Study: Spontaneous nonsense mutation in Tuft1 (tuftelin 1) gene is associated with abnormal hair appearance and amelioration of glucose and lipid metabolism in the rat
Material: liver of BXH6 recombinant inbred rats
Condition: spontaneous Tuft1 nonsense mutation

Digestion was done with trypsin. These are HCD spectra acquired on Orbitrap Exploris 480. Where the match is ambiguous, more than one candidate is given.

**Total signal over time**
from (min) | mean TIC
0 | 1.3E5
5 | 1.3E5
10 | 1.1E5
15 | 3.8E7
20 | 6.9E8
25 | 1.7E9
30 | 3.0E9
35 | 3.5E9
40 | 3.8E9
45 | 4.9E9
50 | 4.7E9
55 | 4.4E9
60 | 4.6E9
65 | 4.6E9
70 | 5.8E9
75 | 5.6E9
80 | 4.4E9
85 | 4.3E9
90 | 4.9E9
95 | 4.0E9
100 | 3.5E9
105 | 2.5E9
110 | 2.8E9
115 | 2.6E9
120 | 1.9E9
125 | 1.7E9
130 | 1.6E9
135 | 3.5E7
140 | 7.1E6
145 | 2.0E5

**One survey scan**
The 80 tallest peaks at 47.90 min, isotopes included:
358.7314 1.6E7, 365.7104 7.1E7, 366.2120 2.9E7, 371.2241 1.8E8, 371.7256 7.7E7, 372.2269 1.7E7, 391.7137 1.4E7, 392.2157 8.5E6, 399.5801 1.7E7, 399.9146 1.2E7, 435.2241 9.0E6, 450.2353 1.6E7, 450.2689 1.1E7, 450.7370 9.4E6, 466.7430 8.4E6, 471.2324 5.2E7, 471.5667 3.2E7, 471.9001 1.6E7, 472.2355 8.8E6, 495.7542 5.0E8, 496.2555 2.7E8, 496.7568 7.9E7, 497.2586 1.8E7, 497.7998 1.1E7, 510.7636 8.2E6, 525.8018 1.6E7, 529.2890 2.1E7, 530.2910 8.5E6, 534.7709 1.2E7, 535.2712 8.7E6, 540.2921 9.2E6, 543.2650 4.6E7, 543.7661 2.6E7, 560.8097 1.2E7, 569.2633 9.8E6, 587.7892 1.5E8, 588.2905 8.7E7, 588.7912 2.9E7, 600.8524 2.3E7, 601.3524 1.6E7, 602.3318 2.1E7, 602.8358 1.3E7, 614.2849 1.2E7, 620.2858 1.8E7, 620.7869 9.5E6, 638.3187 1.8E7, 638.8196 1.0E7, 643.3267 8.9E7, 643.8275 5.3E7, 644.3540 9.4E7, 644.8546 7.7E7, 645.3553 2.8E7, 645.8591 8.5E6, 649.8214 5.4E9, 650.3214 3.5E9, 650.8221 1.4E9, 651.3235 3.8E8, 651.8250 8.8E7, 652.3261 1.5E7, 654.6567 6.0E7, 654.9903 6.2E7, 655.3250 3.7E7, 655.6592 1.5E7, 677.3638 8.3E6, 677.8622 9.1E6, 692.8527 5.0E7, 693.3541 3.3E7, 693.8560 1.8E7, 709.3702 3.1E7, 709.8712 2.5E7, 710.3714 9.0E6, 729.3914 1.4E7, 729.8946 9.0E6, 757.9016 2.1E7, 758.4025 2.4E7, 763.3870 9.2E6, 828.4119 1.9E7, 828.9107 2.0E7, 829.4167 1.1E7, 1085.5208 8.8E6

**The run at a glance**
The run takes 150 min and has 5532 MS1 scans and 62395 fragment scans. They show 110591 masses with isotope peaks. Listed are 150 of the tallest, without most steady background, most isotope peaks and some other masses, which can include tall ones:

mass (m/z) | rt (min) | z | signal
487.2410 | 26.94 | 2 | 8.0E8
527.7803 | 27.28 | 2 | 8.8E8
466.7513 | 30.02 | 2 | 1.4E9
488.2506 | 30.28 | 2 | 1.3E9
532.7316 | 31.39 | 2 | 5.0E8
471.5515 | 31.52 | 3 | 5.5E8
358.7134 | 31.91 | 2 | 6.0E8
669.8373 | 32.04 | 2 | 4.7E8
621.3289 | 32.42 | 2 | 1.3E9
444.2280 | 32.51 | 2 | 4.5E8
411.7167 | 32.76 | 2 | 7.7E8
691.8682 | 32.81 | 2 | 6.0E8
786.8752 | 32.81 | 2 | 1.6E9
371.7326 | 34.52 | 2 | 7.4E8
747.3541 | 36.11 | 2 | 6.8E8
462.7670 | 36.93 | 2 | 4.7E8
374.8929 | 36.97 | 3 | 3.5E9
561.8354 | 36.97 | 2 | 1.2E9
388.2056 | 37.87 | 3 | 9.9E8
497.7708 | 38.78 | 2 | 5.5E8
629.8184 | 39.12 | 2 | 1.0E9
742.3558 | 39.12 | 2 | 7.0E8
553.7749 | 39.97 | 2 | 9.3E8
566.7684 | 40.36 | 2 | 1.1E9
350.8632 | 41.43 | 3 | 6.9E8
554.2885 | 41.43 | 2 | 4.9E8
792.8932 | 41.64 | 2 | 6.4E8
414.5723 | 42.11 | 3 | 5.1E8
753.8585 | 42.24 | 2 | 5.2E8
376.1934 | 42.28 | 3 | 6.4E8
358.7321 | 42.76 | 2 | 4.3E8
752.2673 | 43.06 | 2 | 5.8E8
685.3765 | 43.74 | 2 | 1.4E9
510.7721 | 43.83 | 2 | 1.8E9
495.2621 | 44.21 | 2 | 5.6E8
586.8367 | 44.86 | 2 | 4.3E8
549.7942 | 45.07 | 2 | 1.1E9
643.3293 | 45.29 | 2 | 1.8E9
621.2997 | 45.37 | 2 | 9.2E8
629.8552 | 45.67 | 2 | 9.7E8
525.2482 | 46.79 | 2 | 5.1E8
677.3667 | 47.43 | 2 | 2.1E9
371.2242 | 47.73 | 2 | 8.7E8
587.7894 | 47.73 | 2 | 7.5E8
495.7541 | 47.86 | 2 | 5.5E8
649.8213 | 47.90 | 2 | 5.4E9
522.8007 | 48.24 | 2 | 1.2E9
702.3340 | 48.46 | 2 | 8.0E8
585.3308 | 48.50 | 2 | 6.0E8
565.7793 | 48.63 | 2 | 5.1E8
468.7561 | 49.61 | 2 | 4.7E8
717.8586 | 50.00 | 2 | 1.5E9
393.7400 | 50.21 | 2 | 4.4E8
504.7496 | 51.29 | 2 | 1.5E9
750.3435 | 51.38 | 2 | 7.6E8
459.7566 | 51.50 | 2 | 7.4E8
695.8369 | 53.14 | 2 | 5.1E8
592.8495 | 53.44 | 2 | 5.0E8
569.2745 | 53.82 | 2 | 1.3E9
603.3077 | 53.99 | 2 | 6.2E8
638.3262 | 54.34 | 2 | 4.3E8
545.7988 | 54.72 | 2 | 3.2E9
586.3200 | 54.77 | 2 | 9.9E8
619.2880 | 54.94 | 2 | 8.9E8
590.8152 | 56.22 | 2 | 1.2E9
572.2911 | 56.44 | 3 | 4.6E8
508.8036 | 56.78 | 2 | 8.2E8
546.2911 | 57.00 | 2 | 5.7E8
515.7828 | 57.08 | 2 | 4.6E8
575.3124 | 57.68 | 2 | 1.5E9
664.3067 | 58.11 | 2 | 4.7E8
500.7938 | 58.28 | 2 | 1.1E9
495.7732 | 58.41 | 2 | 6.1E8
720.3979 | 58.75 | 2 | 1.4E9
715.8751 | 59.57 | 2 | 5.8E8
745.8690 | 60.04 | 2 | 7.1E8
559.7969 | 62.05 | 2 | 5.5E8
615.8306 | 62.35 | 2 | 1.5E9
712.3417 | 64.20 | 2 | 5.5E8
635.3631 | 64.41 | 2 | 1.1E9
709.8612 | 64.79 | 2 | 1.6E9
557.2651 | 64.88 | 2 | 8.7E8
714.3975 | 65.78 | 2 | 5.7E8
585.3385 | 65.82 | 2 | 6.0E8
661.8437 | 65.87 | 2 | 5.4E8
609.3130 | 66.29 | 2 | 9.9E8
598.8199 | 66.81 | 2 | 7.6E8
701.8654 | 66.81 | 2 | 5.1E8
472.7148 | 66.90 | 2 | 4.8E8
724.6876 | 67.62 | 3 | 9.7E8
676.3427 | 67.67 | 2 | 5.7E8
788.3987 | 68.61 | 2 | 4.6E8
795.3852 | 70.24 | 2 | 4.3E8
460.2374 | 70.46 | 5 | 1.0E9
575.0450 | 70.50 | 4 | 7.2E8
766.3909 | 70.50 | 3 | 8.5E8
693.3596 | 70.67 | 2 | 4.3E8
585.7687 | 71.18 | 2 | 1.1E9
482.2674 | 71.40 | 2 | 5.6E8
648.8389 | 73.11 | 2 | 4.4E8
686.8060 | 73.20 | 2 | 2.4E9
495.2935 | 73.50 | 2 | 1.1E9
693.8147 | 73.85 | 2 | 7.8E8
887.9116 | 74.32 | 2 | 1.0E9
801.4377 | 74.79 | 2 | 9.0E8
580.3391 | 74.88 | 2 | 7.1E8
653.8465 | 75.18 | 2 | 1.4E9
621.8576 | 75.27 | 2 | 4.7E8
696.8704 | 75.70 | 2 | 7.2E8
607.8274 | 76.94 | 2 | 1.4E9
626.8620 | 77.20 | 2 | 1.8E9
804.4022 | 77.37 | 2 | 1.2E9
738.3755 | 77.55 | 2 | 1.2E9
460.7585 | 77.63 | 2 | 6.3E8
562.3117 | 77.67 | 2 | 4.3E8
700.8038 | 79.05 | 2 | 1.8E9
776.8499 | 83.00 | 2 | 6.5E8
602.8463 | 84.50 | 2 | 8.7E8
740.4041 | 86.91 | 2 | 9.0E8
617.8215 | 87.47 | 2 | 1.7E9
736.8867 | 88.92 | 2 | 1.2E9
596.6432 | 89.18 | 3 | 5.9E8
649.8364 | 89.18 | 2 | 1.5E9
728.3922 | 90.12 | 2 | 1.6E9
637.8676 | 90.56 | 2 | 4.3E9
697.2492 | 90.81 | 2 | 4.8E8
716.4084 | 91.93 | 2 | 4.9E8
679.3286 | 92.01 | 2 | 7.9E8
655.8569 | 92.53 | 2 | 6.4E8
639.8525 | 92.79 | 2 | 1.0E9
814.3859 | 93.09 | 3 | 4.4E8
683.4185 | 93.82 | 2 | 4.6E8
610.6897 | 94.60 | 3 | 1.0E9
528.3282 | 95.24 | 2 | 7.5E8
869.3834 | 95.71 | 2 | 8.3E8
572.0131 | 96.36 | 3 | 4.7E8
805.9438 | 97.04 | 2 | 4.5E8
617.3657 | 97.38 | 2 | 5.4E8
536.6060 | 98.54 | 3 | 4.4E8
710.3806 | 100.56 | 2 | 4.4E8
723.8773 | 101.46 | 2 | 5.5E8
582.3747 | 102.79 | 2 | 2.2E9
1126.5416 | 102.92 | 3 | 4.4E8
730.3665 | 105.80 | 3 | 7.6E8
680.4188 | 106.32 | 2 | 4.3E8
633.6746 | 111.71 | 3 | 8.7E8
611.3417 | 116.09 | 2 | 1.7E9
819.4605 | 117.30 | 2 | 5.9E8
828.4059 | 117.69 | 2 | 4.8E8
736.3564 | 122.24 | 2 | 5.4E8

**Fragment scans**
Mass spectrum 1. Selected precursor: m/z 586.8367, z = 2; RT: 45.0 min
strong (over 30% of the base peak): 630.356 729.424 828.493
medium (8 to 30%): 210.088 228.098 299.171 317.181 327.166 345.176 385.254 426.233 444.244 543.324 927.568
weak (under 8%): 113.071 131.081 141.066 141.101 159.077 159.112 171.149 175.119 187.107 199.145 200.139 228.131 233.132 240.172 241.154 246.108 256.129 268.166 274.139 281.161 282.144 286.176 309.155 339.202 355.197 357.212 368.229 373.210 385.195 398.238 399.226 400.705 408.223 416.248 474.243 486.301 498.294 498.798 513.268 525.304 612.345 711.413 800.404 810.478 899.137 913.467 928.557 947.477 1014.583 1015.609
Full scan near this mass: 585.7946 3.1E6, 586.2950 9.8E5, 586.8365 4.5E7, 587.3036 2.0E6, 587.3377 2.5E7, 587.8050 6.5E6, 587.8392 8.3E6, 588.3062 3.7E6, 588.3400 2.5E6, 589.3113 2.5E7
Peak annotations: 729.42 [y7]; 828.49 [y8]; 630.36 [b7]; 327.17 [b4-H2O]; 543.32 [b6]; 228.10 [b3-H2O]; 345.18 [b4]; 426.23 [b5-H2O]; 444.24 [b5]; 317.18 [a4]; 385.25 [y3]; 927.57 [y9]; 1014.58 [y10]; 246.11 [b3]; 175.12 [y1]; 159.11 [int(SV-CO)]; 416.25 [a5]; 159.08 [b2]; 187.11 [int(SV)]; 199.15 [int(VV)]; 286.18 [int(SVV)]; 525.30 [b6-H2O]; 171.15 [int(VV-CO)]; 486.30 [y4]; 268.17 [int(SVV-H2O)]; 711.41 [y7-H2O]; 373.21 [int(SSVV)]; 612.35 [b7-H2O]; 368.23 [y3-NH3]; 131.08 [a2]; 256.13 [int(GTP)]; 274.14 [int(SSV)]; 810.48 [y8-H2O]; 141.07 [b2-H2O]; 498.80 [y10-H2O^2+]
Likeliest peptide: ASSVVVSGTPIR 99%
From: Fumarylacetoacetase (Fah, P25093)

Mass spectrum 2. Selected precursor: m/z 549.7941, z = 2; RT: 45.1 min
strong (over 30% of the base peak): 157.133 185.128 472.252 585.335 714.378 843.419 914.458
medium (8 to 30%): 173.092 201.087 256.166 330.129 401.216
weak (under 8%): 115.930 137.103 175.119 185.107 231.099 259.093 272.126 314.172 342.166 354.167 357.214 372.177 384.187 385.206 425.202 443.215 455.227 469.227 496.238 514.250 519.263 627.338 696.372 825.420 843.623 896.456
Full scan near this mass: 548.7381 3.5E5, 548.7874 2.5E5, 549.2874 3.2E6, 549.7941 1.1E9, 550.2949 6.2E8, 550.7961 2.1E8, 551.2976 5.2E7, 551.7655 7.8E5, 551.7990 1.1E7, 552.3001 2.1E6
Peak annotations: 914.46 [y8]; 157.13 [a2]; 185.13 [b2]; 714.38 [y6]; 585.34 [y5]; 843.42 [y7]; 472.25 [y4]; 401.22 [y3]; 201.09 [int(AE)]; 256.17 [b3]; 330.13 [int(AEE)]; 173.09 [int(AE-CO)]; 175.12 [y1]; 514.25 [b5]; 384.19 [y3-NH3]; 385.21 [b4]; 443.22 [int(IAEE)]; 696.37 [y6-H2O]; 354.17 [int(EEL-H2O)]; 314.17 [int(IAE)]; 259.09 [int(EE)]; 357.21 [a4]; 455.23 [y4-NH3]; 627.34 [b6]; 496.24 [b5-H2O]; 372.18 [int(EEL)]; 231.10 [int(EE-CO)]
Likeliest peptide: AIAEELAPER 99%
From: Betaine--homocysteine S-methyltransferase 1 (Bhmt, O09171) (or a close relative)

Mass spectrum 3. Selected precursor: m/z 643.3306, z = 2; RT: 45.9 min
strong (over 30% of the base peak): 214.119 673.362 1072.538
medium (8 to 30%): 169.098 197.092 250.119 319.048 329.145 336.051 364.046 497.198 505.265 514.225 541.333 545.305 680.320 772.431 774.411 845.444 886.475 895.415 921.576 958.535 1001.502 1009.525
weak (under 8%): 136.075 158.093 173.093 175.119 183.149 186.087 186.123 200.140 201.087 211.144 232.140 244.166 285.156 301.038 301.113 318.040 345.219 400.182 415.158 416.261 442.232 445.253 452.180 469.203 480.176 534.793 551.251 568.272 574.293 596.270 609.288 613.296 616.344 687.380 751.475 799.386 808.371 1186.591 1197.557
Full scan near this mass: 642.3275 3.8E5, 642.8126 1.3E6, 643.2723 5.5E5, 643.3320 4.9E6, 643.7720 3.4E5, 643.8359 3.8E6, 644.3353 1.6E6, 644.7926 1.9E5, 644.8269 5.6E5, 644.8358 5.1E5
Peak annotations: 673.36 [y7]; 214.12 [b2]; 1072.54 [y11]; 1001.50 [y10]; 886.48 [y9]; 772.43 [y8]; 497.20 [b5-NH3]; 329.15 [int(DNV)]; 514.23 [b5]; 545.31 [y5]; 197.09 [b2-NH3]; 175.12 [y1]; 416.26 [y4]; 232.14 [y2]; 616.34 [y6]; 301.11 [int(NAD)]; 285.16 [b3]; 400.18 [b4]; 201.09 [int(AE)]; 186.12 [a2]; 596.27 [b6-NH3]; 186.09 [int(NA)]; 1186.59 [y12]; 158.09 [y1-NH3]; 613.30 [b6]; 415.16 [int(NADN)]; 173.09 [int(AE-CO)]
Likeliest peptide: VNADNVGAEALGR 99%
From: Hemoglobin subunit beta-2 (P11517) (or a close relative)

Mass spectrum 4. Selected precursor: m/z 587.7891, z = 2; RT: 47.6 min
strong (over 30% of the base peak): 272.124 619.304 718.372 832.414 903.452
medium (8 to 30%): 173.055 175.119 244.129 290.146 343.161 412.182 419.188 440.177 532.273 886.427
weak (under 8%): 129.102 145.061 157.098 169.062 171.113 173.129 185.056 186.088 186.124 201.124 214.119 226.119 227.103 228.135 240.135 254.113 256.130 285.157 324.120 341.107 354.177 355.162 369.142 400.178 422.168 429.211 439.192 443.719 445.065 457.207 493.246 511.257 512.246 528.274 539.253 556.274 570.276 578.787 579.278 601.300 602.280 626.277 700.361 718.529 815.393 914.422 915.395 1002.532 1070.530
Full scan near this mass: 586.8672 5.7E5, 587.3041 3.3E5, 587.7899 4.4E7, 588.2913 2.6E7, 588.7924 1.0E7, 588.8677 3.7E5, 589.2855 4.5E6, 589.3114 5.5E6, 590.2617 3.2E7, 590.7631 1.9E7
Peak annotations: 619.30 [y5]; 903.45 [y8]; 832.41 [y7]; 272.12 [b3]; 718.37 [y6]; 244.13 [a3]; 532.27 [y4]; 175.12 [y1]; 440.18 [b5-NH3]; 173.06 [b2]; 290.15 [y2]; 419.19 [y3]; 343.16 [b4]; 886.43 [y8-NH3]; 186.09 [int(AN)]; 556.27 [b6]; 815.39 [y7-NH3]; 285.16 [int(VAN)]; 457.21 [b5]; 186.12 [int(NV-CO)]; 145.06 [a2]; 443.72 [y8-NH3^2+]; 493.25 [y9-NH3^2+]; 601.30 [y5-H2O]; 214.12 [int(NV)]; 129.10 [int(GV-CO)]; 254.11 [b3-H2O]; 579.28 [prec-NH3^2+]; 157.10 [int(GV)]; 602.28 [y5-NH3]; 201.12 [int(SI)]; 578.79 [prec-H2O^2+]; 700.36 [y6-H2O]; 528.27 [a6]; 429.21 [a5]; 171.11 [int(VA)]; 228.14 [int(GVA)]; 626.28 [b7-NH3]; 173.13 [int(SI-CO)]; 439.19 [b5-H2O]
Likeliest peptide: DGVANVSIEDR 99%
From: Superoxide dismutase [Cu-Zn] (Sod1, P07632)

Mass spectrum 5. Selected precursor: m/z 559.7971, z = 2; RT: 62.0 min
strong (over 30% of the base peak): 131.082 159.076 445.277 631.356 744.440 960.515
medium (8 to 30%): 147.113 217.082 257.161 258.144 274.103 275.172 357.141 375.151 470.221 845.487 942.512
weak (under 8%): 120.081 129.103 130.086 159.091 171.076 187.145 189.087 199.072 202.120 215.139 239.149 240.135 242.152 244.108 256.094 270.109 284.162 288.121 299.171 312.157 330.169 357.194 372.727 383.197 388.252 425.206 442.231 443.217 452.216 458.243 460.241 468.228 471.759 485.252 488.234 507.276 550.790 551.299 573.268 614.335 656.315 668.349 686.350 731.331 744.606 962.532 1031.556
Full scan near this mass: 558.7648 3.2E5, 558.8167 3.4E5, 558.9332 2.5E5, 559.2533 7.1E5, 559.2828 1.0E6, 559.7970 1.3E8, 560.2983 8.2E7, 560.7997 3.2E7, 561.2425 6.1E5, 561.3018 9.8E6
Peak annotations: 131.08 [a2]; 631.36 [y5]; 159.08 [b2]; 960.52 [y8]; 445.28 [y4]; 744.44 [y6]; 845.49 [y7]; 274.10 [b3]; 275.17 [y2]; 375.15 [b4]; 258.14 [y2-NH3]; 357.14 [b4-H2O]; 217.08 [int(DT)]; 147.11 [y1]; 257.16 [y2-H2O]; 470.22 [b5-H2O]; 942.51 [y8-H2O]; 388.25 [y3]; 488.23 [b5]; 189.09 [int(DT-CO)]; 159.09 [W immonium]; 130.09 [y1-NH3]; 357.19 [int(LWG)]; 485.25 [int(WGIQ)]; 129.10 [y1-H2O]; 187.15 [int(TL-CO)]; 471.76 [y8-H2O^2+]; 614.34 [y5-NH3]; 458.24 [int(TLWG)]; 299.17 [int(GIQ)]; 460.24 [a5]; 1031.56 [y9]; 244.11 [int(WG)]; 288.12 [int(ADT)]; 256.09 [b3-H2O]; 199.07 [int(DT-H2O)]; 270.11 [int(ADT-H2O)]; 242.15 [int(IQ)]; 507.28 [y9-H2O^2+]; 215.14 [int(TL)]; 731.33 [b7]; 550.79 [prec-H2O^2+]; 372.73 [y6^2+]
Likeliest peptide: SADTLWGIQK 99%
From: L-lactate dehydrogenase A chain (Ldha, P04642)

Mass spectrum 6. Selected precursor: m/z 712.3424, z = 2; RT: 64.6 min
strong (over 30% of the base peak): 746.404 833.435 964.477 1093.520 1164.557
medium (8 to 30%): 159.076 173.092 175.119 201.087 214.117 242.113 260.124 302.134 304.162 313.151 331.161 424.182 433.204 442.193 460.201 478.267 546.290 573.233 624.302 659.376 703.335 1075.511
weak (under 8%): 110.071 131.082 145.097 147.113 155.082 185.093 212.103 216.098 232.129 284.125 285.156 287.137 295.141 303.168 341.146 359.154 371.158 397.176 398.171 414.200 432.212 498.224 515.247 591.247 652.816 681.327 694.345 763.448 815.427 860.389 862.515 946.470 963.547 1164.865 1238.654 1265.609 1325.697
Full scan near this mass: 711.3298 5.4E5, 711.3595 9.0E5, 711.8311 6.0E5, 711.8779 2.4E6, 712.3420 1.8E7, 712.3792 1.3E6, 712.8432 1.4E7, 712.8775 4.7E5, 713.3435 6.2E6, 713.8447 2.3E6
Peak annotations: 833.44 [y7]; 964.48 [y8]; 1093.52 [y9]; 1164.56 [y10]; 746.40 [y6]; 260.12 [b3]; 546.29 [y4]; 313.15 [b4-H2O]; 242.11 [b3-H2O]; 159.08 [b2]; 442.19 [b5-H2O]; 304.16 [y2]; 433.20 [y3]; 460.20 [b5]; 659.38 [y5]; 703.34 [prec-H2O^2+]; 173.09 [int(TA)]; 331.16 [b4]; 175.12 [y1]; 573.23 [b6-H2O]; 1075.51 [y9-H2O]; 624.30 [y11-H2O^2+]; 201.09 [int(AE)]; 302.13 [int(TAE)]; 145.10 [int(TA-CO)]; 1265.61 [y11]; 432.21 [a5]; 131.08 [a2]; 284.13 [int(TAE-H2O)]; 287.14 [y2-NH3]; 155.08 [int(TA-H2O)]; 232.13 [a3]; 591.25 [b6]; 359.15 [int(GTAE)]; 946.47 [y8-H2O]; 303.17 [a4]; 652.82 [y12-H2O^2+]; 860.39 [b9-H2O]; 815.43 [y7-H2O]
Likeliest peptide: TGTAEMSSILEER 99%
From: ATP synthase F(1) complex subunit alpha, mitochondrial (Atp5f1a, P15999)

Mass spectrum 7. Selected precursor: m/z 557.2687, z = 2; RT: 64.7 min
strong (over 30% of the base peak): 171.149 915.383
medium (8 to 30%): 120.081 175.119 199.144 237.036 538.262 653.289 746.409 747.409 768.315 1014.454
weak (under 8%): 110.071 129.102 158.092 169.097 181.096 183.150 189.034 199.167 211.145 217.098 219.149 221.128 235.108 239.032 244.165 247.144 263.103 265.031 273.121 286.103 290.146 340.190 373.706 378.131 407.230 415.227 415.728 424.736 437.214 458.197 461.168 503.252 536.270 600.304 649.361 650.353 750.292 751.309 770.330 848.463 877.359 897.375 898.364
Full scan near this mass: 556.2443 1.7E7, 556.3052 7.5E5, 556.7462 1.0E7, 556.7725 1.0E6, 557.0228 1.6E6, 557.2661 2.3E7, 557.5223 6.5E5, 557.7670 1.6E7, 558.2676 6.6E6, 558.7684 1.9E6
Peak annotations: 915.38 [y7]; 171.15 [a2]; 199.14 [b2]; 768.32 [y6]; 653.29 [y5]; 120.08 [F immonium]; 538.26 [y4]; 175.12 [y1]; 1014.45 [y8]; 219.15 [int(VF-CO)]; 458.20 [y7^2+]; 437.21 [y3]; 263.10 [int(FD)]; 897.38 [y7-H2O]; 235.11 [int(FD-CO)]; 378.13 [int(FDD)]; 290.15 [y2]; 898.36 [y7-NH3]; 247.14 [int(VF)]; 158.09 [y1-NH3]; 273.12 [y2-NH3]
Likeliest peptide: VVFDDTFDR 99%
From: Carbonic anhydrase 3 (Ca3, P14141)

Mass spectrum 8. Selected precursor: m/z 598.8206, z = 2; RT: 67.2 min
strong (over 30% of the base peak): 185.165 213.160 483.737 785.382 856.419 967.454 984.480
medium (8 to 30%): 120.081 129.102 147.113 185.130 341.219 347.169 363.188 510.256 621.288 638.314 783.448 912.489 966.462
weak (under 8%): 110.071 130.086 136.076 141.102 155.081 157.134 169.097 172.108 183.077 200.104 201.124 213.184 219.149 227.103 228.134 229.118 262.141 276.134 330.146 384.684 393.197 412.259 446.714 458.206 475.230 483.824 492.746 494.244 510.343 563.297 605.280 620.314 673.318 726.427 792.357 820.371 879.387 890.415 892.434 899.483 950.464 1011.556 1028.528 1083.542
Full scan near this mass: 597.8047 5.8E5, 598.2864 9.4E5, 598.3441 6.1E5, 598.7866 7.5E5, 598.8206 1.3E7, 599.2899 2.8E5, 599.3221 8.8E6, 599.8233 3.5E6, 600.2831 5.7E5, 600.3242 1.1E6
Peak annotations: 185.17 [a2]; 856.42 [y7]; 984.48 [y8]; 483.74 [y8-H2O^2+]; 967.45 [y8-NH3]; 213.16 [b2]; 785.38 [y6]; 120.08 [F immonium]; 510.26 [y4]; 341.22 [b3]; 363.19 [y3]; 638.31 [y5]; 147.11 [y1]; 621.29 [y5-NH3]; 966.46 [y8-H2O]; 347.17 [int(QAF)]; 129.10 [y1-H2O]; 276.13 [int(FQ)]; 1083.54 [y9]; 228.13 [int(VQ)]; 262.14 [y2]; 393.20 [y6^2+]; 200.10 [int(QA)]; 172.11 [int(QA-CO)]; 475.23 [int(QAFQ)]; 492.75 [y8^2+]; 130.09 [y1-NH3]; 412.26 [b4]; 384.68 [y6-NH3^2+]
Likeliest peptide: LVQAFQFTDK 99%
From: Peroxiredoxin-1 (Prdx1, Q63716)

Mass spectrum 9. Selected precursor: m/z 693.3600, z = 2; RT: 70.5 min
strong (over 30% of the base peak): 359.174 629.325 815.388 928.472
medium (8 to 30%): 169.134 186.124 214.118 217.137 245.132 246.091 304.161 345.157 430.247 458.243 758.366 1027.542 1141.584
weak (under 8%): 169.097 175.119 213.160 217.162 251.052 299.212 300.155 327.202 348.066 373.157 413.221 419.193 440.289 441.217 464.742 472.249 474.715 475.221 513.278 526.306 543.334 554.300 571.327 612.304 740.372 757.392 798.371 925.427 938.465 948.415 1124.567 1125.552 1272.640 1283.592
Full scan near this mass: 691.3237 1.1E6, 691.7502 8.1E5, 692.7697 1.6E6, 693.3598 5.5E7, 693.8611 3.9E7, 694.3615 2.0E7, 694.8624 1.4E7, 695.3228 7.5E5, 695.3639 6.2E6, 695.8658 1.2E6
Peak annotations: 815.39 [y7]; 928.47 [y8]; 359.17 [b3]; 629.33 [y5]; 1141.58 [y10]; 217.14 [a2]; 304.16 [y2]; 458.24 [b4]; 430.25 [a4]; 186.12 [int(NV-CO)]; 245.13 [b2]; 1027.54 [y9]; 214.12 [int(NV)]; 345.16 [int(MNV)]; 246.09 [int(MN)]; 758.37 [y6]; 327.20 [int(NVI)]; 175.12 [y1]; 1124.57 [y10-NH3]; 612.30 [y5-NH3]; 441.22 [b4-NH3]; 571.33 [b5]; 757.39 [b7]; 213.16 [int(VI)]; 543.33 [a5]; 300.16 [int(IGE)]; 554.30 [b5-NH3]; 464.74 [y8^2+]
Likeliest peptide: IMNVIGEPIDER 99%
From: ATP synthase F(1) complex catalytic subunit beta, mitochondrial (Atp5f1b, P10719)

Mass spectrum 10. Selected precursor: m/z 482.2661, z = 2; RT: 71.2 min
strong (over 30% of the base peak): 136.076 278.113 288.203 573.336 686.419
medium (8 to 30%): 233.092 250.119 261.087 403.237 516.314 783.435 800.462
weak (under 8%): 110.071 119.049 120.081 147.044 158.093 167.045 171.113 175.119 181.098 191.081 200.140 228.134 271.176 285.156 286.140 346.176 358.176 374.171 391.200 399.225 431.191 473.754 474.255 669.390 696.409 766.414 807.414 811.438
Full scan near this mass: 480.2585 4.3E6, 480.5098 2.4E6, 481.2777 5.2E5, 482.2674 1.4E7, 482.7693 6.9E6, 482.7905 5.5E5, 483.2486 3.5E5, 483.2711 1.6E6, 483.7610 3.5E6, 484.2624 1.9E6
Peak annotations: 136.08 [Y immonium]; 573.34 [y5]; 288.20 [y2]; 686.42 [y6]; 278.11 [b2]; 800.46 [y7]; 261.09 [b2-NH3]; 783.44 [y7-NH3]; 516.31 [y4]; 250.12 [a2]; 175.12 [y1]; 200.14 [int(NL-CO)]; 431.19 [b4-NH3]; 391.20 [b3]; 474.26 [prec-NH3^2+ isotope]; 473.75 [prec-NH3^2+]; 271.18 [y2-NH3]; 399.23 [int(LGLD)]; 228.13 [int(NL)]; 374.17 [b3-NH3]; 158.09 [y1-NH3]; 285.16 [int(NLG)]; 286.14 [int(GLD)]; 171.11 [int(LG)]; 669.39 [y6-NH3]
Likeliest peptide: YNLGLDLR 99%
From: Glutamate dehydrogenase 1, mitochondrial (Glud1, P10860)

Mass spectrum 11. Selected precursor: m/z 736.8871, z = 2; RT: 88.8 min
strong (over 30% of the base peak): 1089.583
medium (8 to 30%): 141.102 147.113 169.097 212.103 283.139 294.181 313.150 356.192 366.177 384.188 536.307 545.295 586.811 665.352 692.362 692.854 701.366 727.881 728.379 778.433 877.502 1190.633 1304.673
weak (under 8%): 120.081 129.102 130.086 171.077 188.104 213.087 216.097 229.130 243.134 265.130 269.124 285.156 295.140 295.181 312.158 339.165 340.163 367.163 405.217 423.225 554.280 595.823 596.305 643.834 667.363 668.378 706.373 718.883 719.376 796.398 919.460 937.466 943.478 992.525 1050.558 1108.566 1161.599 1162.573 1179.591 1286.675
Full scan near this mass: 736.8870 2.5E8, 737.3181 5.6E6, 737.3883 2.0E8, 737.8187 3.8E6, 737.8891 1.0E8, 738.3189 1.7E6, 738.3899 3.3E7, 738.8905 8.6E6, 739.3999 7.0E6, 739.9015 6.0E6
Peak annotations: 1089.58 [y9]; 384.19 [b4]; 141.10 [a2]; 1304.67 [y11]; 701.37 [y12^2+]; 294.18 [y2]; 169.10 [b2]; 313.15 [int(PNT)]; 212.10 [int(PN)]; 1190.63 [y10]; 728.38 [prec-NH3^2+]; 727.88 [prec-H2O^2+]; 356.19 [a4]; 778.43 [y6]; 692.36 [y12-H2O^2+]; 366.18 [b4-H2O]; 536.31 [y4]; 545.30 [y9^2+]; 692.85 [y12-NH3^2+]; 586.81 [y10-H2O^2+]; 665.35 [y5]; 877.50 [y7]; 283.14 [b3]; 147.11 [y1]; 554.28 [int(PDVLE)]; 423.23 [y3]; 216.10 [int(NT)]; 992.53 [y8]; 667.36 [int(PDVLEI)]; 643.83 [y11-H2O^2+]; 129.10 [y1-H2O]; 295.14 [int(PNT-H2O)]; 120.08 [F immonium]; 1286.68 [y11-H2O]; 1179.59 [b11]; 188.10 [int(NT-CO)]; 595.82 [y10^2+]; 937.47 [b9]; 405.22 [y3-H2O]; 312.16 [int(PDV)]; 130.09 [y1-NH3]; 367.16 [b4-NH3]; 265.13 [b3-H2O]; 919.46 [b9-H2O]; 243.13 [int(LE)]; 1162.57 [b11-NH3]; 213.09 [int(PD)]
Likeliest peptide: APNTPDVLEIEFK 99%
From: Argininosuccinate synthase (Ass1, P09034)

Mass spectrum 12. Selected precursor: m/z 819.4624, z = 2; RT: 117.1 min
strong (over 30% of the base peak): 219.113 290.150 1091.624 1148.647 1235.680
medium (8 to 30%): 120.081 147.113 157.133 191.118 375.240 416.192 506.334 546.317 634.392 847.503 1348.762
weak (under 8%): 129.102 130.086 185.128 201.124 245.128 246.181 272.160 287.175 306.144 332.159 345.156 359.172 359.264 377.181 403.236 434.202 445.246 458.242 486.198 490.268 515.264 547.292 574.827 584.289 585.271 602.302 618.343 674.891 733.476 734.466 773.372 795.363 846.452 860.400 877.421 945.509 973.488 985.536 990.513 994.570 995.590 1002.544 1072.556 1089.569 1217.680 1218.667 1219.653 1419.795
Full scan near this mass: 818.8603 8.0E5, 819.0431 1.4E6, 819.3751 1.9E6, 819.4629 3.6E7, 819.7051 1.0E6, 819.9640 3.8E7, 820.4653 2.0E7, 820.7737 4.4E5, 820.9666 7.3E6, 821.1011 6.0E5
Peak annotations: 290.15 [b3]; 1235.68 [y11]; 219.11 [b2]; 1148.65 [y10]; 1091.62 [y9]; 191.12 [a2]; 157.13 [int(AI-CO)]; 634.39 [y5]; 120.08 [F immonium]; 375.24 [a4]; 1348.76 [y12]; 147.11 [y1]; 546.32 [y9^2+]; 847.50 [y7]; 506.33 [y4]; 416.19 [int(GPFN)]; 1419.80 [y13]; 246.18 [y2]; 403.24 [b4]; 359.17 [int(PFN)]; 272.16 [int(AIS)]; 574.83 [y10^2+]; 185.13 [int(AI)]; 994.57 [y8]; 490.27 [b5]; 359.26 [y3]; 130.09 [y1-NH3]; 245.13 [int(PF)]; 618.34 [y11^2+]; 201.12 [int(IS)]; 674.89 [y12^2+]; 547.29 [b6]; 129.10 [y1-H2O]; 458.24 [int(PFNV)]
Likeliest peptide: AFAISGPFNVQFLVK 99%
From: Carbamoyl-phosphate synthase [ammonia], mitochondrial (Cps1, P07756)

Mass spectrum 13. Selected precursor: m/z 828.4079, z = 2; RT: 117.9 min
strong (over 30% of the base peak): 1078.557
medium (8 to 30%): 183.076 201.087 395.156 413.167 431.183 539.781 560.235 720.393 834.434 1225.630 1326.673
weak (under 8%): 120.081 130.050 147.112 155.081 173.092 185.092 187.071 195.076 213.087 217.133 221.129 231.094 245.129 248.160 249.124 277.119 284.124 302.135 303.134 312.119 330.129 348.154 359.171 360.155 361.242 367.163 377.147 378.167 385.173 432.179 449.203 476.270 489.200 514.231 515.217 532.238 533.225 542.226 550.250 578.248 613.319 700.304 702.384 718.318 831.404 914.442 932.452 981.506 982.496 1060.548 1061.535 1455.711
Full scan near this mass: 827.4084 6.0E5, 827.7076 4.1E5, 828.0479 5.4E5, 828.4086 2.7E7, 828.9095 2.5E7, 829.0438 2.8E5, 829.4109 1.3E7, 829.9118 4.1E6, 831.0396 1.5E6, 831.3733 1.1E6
Peak annotations: 1078.56 [y9]; 720.39 [y6]; 413.17 [b4-H2O]; 1225.63 [y10]; 201.09 [b2]; 834.43 [y7]; 539.78 [y9^2+]; 1326.67 [y11]; 431.18 [b4]; 183.08 [b2-H2O]; 560.24 [b5-H2O]; 330.13 [b3]; 312.12 [b3-H2O]; 120.08 [F immonium]; 981.51 [y8]; 718.32 [int(PFNPFD)]; 173.09 [a2]; 359.17 [int(PFN)]; 360.16 [int(PFD)]; 613.32 [y10^2+]; 550.25 [a5]; 476.27 [y4]; 221.13 [int(TF-CO)]; 578.25 [b5]; 302.14 [a3]; 1061.54 [y9-NH3]; 378.17 [int(ETF)]; 245.13 [int(FP)]; 248.16 [y2]; 1060.55 [y9-H2O]; 249.12 [int(TF)]; 361.24 [y3]; 1455.71 [y12]; 449.20 [int(AETF)]; 217.13 [int(FP-CO)]; 147.11 [y1]; 702.38 [y6-H2O]
Likeliest peptide: EAETFPFNPFDLTK 99%
From: Catalase (Cat, P04762)

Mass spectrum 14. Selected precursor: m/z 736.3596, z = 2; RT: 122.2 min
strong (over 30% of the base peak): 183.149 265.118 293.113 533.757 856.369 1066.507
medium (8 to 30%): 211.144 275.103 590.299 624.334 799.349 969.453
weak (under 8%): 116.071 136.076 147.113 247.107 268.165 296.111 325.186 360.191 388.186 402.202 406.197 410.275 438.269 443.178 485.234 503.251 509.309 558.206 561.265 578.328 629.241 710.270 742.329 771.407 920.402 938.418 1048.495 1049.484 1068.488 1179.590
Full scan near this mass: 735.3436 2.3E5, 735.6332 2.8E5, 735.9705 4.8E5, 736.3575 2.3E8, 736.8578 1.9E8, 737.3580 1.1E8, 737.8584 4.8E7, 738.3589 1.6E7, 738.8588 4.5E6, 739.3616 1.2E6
Peak annotations: 1066.51 [y10]; 293.11 [b2]; 856.37 [y8]; 533.76 [y10^2+]; 265.12 [a2]; 183.15 [int(LP-CO)]; 969.45 [y9]; 275.10 [b2-H2O]; 211.14 [int(LP)]; 590.30 [y11^2+]; 799.35 [y7]; 629.24 [y5]; 443.18 [y3]; 1179.59 [y11]; 558.21 [y4]; 406.20 [b3]; 1048.50 [y10-H2O]; 296.11 [y2]; 388.19 [b3-H2O]; 268.17 [int(PIG)]; 742.33 [y6]; 438.27 [int(PIGGL)]; 509.31 [int(PIGGLA)]; 485.23 [y9^2+]; 147.11 [y1]; 325.19 [int(PIGG)]; 136.08 [Y immonium]; 503.25 [b4]; 1049.48 [y10-NH3]
Likeliest peptide: EYLPIGGLADFC(+45.99)K 90%
From: Aspartate aminotransferase, mitochondrial (Got2, P00507)

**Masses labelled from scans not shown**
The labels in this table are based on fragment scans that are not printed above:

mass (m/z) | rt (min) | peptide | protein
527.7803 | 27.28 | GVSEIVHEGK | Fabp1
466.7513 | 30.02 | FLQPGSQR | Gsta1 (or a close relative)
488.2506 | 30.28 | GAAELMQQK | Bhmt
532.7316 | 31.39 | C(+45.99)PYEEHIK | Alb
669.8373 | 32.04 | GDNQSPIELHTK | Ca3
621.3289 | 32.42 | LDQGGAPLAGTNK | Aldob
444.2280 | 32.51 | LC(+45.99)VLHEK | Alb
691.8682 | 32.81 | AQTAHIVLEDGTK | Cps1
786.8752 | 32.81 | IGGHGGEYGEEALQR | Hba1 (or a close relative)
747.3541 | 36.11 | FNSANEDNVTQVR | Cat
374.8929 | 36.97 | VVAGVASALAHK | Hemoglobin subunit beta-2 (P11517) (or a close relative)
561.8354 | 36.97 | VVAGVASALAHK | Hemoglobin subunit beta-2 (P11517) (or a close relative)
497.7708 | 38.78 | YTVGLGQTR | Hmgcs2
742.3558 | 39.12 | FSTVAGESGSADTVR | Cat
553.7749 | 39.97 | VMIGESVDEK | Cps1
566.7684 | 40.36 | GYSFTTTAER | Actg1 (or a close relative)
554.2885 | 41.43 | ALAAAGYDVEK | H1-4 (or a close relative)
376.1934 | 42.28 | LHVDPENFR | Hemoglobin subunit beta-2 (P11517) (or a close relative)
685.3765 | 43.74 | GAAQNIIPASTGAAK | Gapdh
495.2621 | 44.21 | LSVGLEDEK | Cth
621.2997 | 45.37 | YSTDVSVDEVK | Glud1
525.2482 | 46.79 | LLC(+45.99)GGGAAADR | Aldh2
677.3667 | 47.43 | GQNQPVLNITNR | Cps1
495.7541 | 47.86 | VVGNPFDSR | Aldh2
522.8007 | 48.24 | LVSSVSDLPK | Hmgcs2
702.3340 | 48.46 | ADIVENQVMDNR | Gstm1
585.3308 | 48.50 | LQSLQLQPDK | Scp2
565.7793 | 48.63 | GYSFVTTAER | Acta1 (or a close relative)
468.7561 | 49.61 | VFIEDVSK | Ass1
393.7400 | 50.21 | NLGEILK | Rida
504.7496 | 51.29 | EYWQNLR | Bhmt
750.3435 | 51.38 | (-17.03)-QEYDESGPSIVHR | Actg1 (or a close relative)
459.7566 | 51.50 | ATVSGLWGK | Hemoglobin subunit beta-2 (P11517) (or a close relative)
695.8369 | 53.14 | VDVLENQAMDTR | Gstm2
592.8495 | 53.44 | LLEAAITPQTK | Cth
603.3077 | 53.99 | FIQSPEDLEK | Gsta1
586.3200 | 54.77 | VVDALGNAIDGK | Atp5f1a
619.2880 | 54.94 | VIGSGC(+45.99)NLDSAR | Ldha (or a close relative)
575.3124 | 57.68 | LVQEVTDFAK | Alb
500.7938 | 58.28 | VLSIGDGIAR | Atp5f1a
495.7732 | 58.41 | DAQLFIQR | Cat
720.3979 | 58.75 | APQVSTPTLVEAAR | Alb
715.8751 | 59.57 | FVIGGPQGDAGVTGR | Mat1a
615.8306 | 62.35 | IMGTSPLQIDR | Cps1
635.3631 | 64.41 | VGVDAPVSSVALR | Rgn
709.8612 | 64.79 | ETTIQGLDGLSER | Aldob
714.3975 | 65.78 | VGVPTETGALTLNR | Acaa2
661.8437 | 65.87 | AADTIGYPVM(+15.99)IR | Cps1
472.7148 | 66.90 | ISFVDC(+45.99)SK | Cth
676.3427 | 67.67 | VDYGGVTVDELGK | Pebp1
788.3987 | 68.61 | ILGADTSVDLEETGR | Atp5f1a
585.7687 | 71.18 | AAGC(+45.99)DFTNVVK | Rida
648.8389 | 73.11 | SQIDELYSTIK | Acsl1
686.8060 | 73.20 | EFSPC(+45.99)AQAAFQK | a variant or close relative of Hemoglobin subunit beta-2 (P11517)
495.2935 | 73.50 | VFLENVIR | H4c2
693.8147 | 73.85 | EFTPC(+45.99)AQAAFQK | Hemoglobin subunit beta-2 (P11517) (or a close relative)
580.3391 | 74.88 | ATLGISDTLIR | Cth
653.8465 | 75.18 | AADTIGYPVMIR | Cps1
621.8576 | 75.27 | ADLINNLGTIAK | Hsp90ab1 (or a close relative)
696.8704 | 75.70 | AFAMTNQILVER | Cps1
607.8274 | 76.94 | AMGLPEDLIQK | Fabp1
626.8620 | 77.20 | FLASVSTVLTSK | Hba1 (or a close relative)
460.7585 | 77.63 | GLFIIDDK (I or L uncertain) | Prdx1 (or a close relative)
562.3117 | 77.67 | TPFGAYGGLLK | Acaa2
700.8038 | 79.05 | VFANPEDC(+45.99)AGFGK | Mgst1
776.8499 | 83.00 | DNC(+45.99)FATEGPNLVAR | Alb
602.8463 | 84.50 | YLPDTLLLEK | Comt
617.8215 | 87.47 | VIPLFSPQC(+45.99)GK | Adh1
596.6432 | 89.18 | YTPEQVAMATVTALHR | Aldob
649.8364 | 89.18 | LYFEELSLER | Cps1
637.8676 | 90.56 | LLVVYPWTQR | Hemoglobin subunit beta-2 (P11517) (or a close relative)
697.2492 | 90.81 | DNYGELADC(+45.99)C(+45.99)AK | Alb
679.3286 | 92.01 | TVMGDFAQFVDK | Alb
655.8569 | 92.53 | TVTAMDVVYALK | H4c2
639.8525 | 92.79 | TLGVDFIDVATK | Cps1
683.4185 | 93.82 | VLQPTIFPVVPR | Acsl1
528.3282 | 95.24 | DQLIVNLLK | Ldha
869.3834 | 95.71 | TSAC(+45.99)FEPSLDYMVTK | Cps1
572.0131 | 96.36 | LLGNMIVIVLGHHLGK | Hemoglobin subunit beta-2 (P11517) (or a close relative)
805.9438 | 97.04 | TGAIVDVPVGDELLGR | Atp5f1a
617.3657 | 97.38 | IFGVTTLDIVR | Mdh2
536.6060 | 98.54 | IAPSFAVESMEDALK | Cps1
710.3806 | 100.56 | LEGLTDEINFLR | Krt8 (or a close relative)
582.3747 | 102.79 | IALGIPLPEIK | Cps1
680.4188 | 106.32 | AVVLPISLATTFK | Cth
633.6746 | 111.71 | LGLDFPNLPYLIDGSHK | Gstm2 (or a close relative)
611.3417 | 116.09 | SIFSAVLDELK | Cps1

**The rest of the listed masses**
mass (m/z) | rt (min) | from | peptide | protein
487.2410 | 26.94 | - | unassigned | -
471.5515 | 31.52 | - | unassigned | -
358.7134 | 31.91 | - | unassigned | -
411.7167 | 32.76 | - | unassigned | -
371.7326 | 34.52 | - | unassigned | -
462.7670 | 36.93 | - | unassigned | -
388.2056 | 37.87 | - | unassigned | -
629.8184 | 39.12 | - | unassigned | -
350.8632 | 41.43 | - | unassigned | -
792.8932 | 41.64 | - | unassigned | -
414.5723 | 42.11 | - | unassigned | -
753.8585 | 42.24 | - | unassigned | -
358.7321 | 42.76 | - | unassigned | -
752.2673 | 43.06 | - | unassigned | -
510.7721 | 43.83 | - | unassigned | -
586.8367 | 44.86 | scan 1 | ASSVVVSGTPIR | Fah
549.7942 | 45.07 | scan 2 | AIAEELAPER | Bhmt (or a close relative)
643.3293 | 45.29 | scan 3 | VNADNVGAEALGR | Hemoglobin subunit beta-2 (P11517) (or a close relative)
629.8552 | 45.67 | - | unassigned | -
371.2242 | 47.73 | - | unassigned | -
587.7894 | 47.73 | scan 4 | DGVANVSIEDR | Sod1
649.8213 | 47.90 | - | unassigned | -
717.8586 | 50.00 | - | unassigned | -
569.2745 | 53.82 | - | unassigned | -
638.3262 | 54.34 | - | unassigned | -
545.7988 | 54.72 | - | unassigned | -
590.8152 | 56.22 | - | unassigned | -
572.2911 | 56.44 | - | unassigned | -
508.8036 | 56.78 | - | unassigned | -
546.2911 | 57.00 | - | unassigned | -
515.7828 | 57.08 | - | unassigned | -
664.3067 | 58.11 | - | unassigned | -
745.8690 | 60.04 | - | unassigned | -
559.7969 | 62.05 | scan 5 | SADTLWGIQK | Ldha
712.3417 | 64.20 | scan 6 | TGTAEMSSILEER | Atp5f1a
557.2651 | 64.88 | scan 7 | VVFDDTFDR | Ca3
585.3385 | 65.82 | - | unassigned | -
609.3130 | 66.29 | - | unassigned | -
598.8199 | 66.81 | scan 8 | LVQAFQFTDK | Prdx1
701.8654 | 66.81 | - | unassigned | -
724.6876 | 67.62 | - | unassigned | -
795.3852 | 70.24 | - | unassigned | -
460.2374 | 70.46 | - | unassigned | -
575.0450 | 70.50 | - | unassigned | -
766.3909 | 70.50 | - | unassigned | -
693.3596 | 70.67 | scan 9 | IMNVIGEPIDER | Atp5f1b
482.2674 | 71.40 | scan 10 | YNLGLDLR | Glud1
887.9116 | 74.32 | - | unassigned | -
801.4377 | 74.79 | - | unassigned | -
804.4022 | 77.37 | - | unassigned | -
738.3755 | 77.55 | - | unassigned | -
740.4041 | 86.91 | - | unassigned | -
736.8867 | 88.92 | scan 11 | APNTPDVLEIEFK | Ass1
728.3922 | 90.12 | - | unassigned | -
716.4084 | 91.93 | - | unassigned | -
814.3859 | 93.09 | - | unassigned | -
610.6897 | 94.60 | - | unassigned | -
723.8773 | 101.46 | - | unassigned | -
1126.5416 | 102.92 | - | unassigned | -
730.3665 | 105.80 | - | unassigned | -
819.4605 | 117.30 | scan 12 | AFAISGPFNVQFLVK | Cps1
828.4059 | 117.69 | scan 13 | EAETFPFNPFDLTK | Cat
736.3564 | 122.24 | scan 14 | EYLPIGGLADFC(+45.99)K | Got2

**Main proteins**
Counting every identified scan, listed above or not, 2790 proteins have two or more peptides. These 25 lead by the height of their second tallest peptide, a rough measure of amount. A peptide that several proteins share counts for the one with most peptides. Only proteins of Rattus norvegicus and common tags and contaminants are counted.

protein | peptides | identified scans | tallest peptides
Hemoglobin subunit beta-2 (P11517) | 17 | 141 | 4.3E9 3.5E9 2.4E9
Carbamoyl-phosphate synthase [ammonia], mitochondrial (Cps1, P07756) | 53 | 307 | 2.2E9 2.1E9 1.7E9
Hemoglobin subunit alpha-1/2 (Hba1, P01946) | 6 | 78 | 1.8E9 1.6E9 1.6E8
Albumin (Alb, P02770) | 27 | 95 | 1.5E9 1.4E9 7.9E8
Betaine--homocysteine S-methyltransferase 1 (Bhmt, O09171) | 16 | 60 | 1.5E9 1.3E9 1.1E9
Fructose-bisphosphate aldolase B (Aldob, P00884) | 13 | 54 | 1.6E9 1.3E9 5.9E8
Actin, cytoplasmic 2 (Actg1, P63259) (or a close relative) | 16 | 75 | 1.1E9 1.1E9 7.6E8
ATP synthase F(1) complex subunit alpha, mitochondrial (Atp5f1a, P15999) | 19 | 81 | 1.1E9 9.9E8 5.5E8
Fatty acid-binding protein, liver (Fabp1, P02692) | 8 | 37 | 1.4E9 8.8E8 4.6E7
Carbonic anhydrase 3 (Ca3, P14141) | 12 | 42 | 1.0E9 8.7E8 4.7E8
Hydroxymethylglutaryl-CoA synthase, mitochondrial (Hmgcs2, P22791) | 16 | 48 | 1.2E9 8.3E8 5.5E8
L-lactate dehydrogenase A chain (Ldha, P04642) | 12 | 33 | 8.9E8 7.5E8 5.5E8
Catalase (Cat, P04762) | 22 | 46 | 7.0E8 6.8E8 6.1E8
Histone H4 (H4c2, P62804) | 7 | 41 | 1.1E9 6.4E8 2.9E8
Peroxiredoxin-1 (Prdx1, Q63716) | 5 | 12 | 7.6E8 6.3E8 9.0E7
ATP synthase F(1) complex catalytic subunit beta, mitochondrial (Atp5f1b, P10719) | 12 | 50 | 1.0E9 6.2E8 4.3E8
Glutathione S-transferase alpha-1 (Gsta1, P00502) | 10 | 50 | 1.4E9 6.2E8 2.4E8
Glutamate dehydrogenase 1, mitochondrial (Glud1, P10860) | 17 | 64 | 9.2E8 5.6E8 5.1E8
Cystathionine gamma-lyase (Cth, P18757) | 14 | 28 | 7.1E8 5.6E8 5.1E8
Glutathione S-transferase Mu 2 (Gstm2, P08010) | 18 | 61 | 8.7E8 5.1E8 3.8E8
Aldehyde dehydrogenase, mitochondrial (Aldh2, P11884) | 12 | 41 | 5.5E8 5.1E8 4.4E8
Histone H1.4 (H1-4, P15865) | 7 | 9 | 5.3E8 4.9E8 2.5E7
Argininosuccinate synthase (Ass1, P09034) | 18 | 46 | 1.2E9 4.7E8 3.7E8
Heat shock protein HSP 90-beta (Hsp90ab1, P34058) | 24 | 43 | 5.0E8 4.7E8 3.0E8
Malate dehydrogenase, mitochondrial (Mdh2, P04636) | 10 | 24 | 5.4E8 4.5E8 2.3E8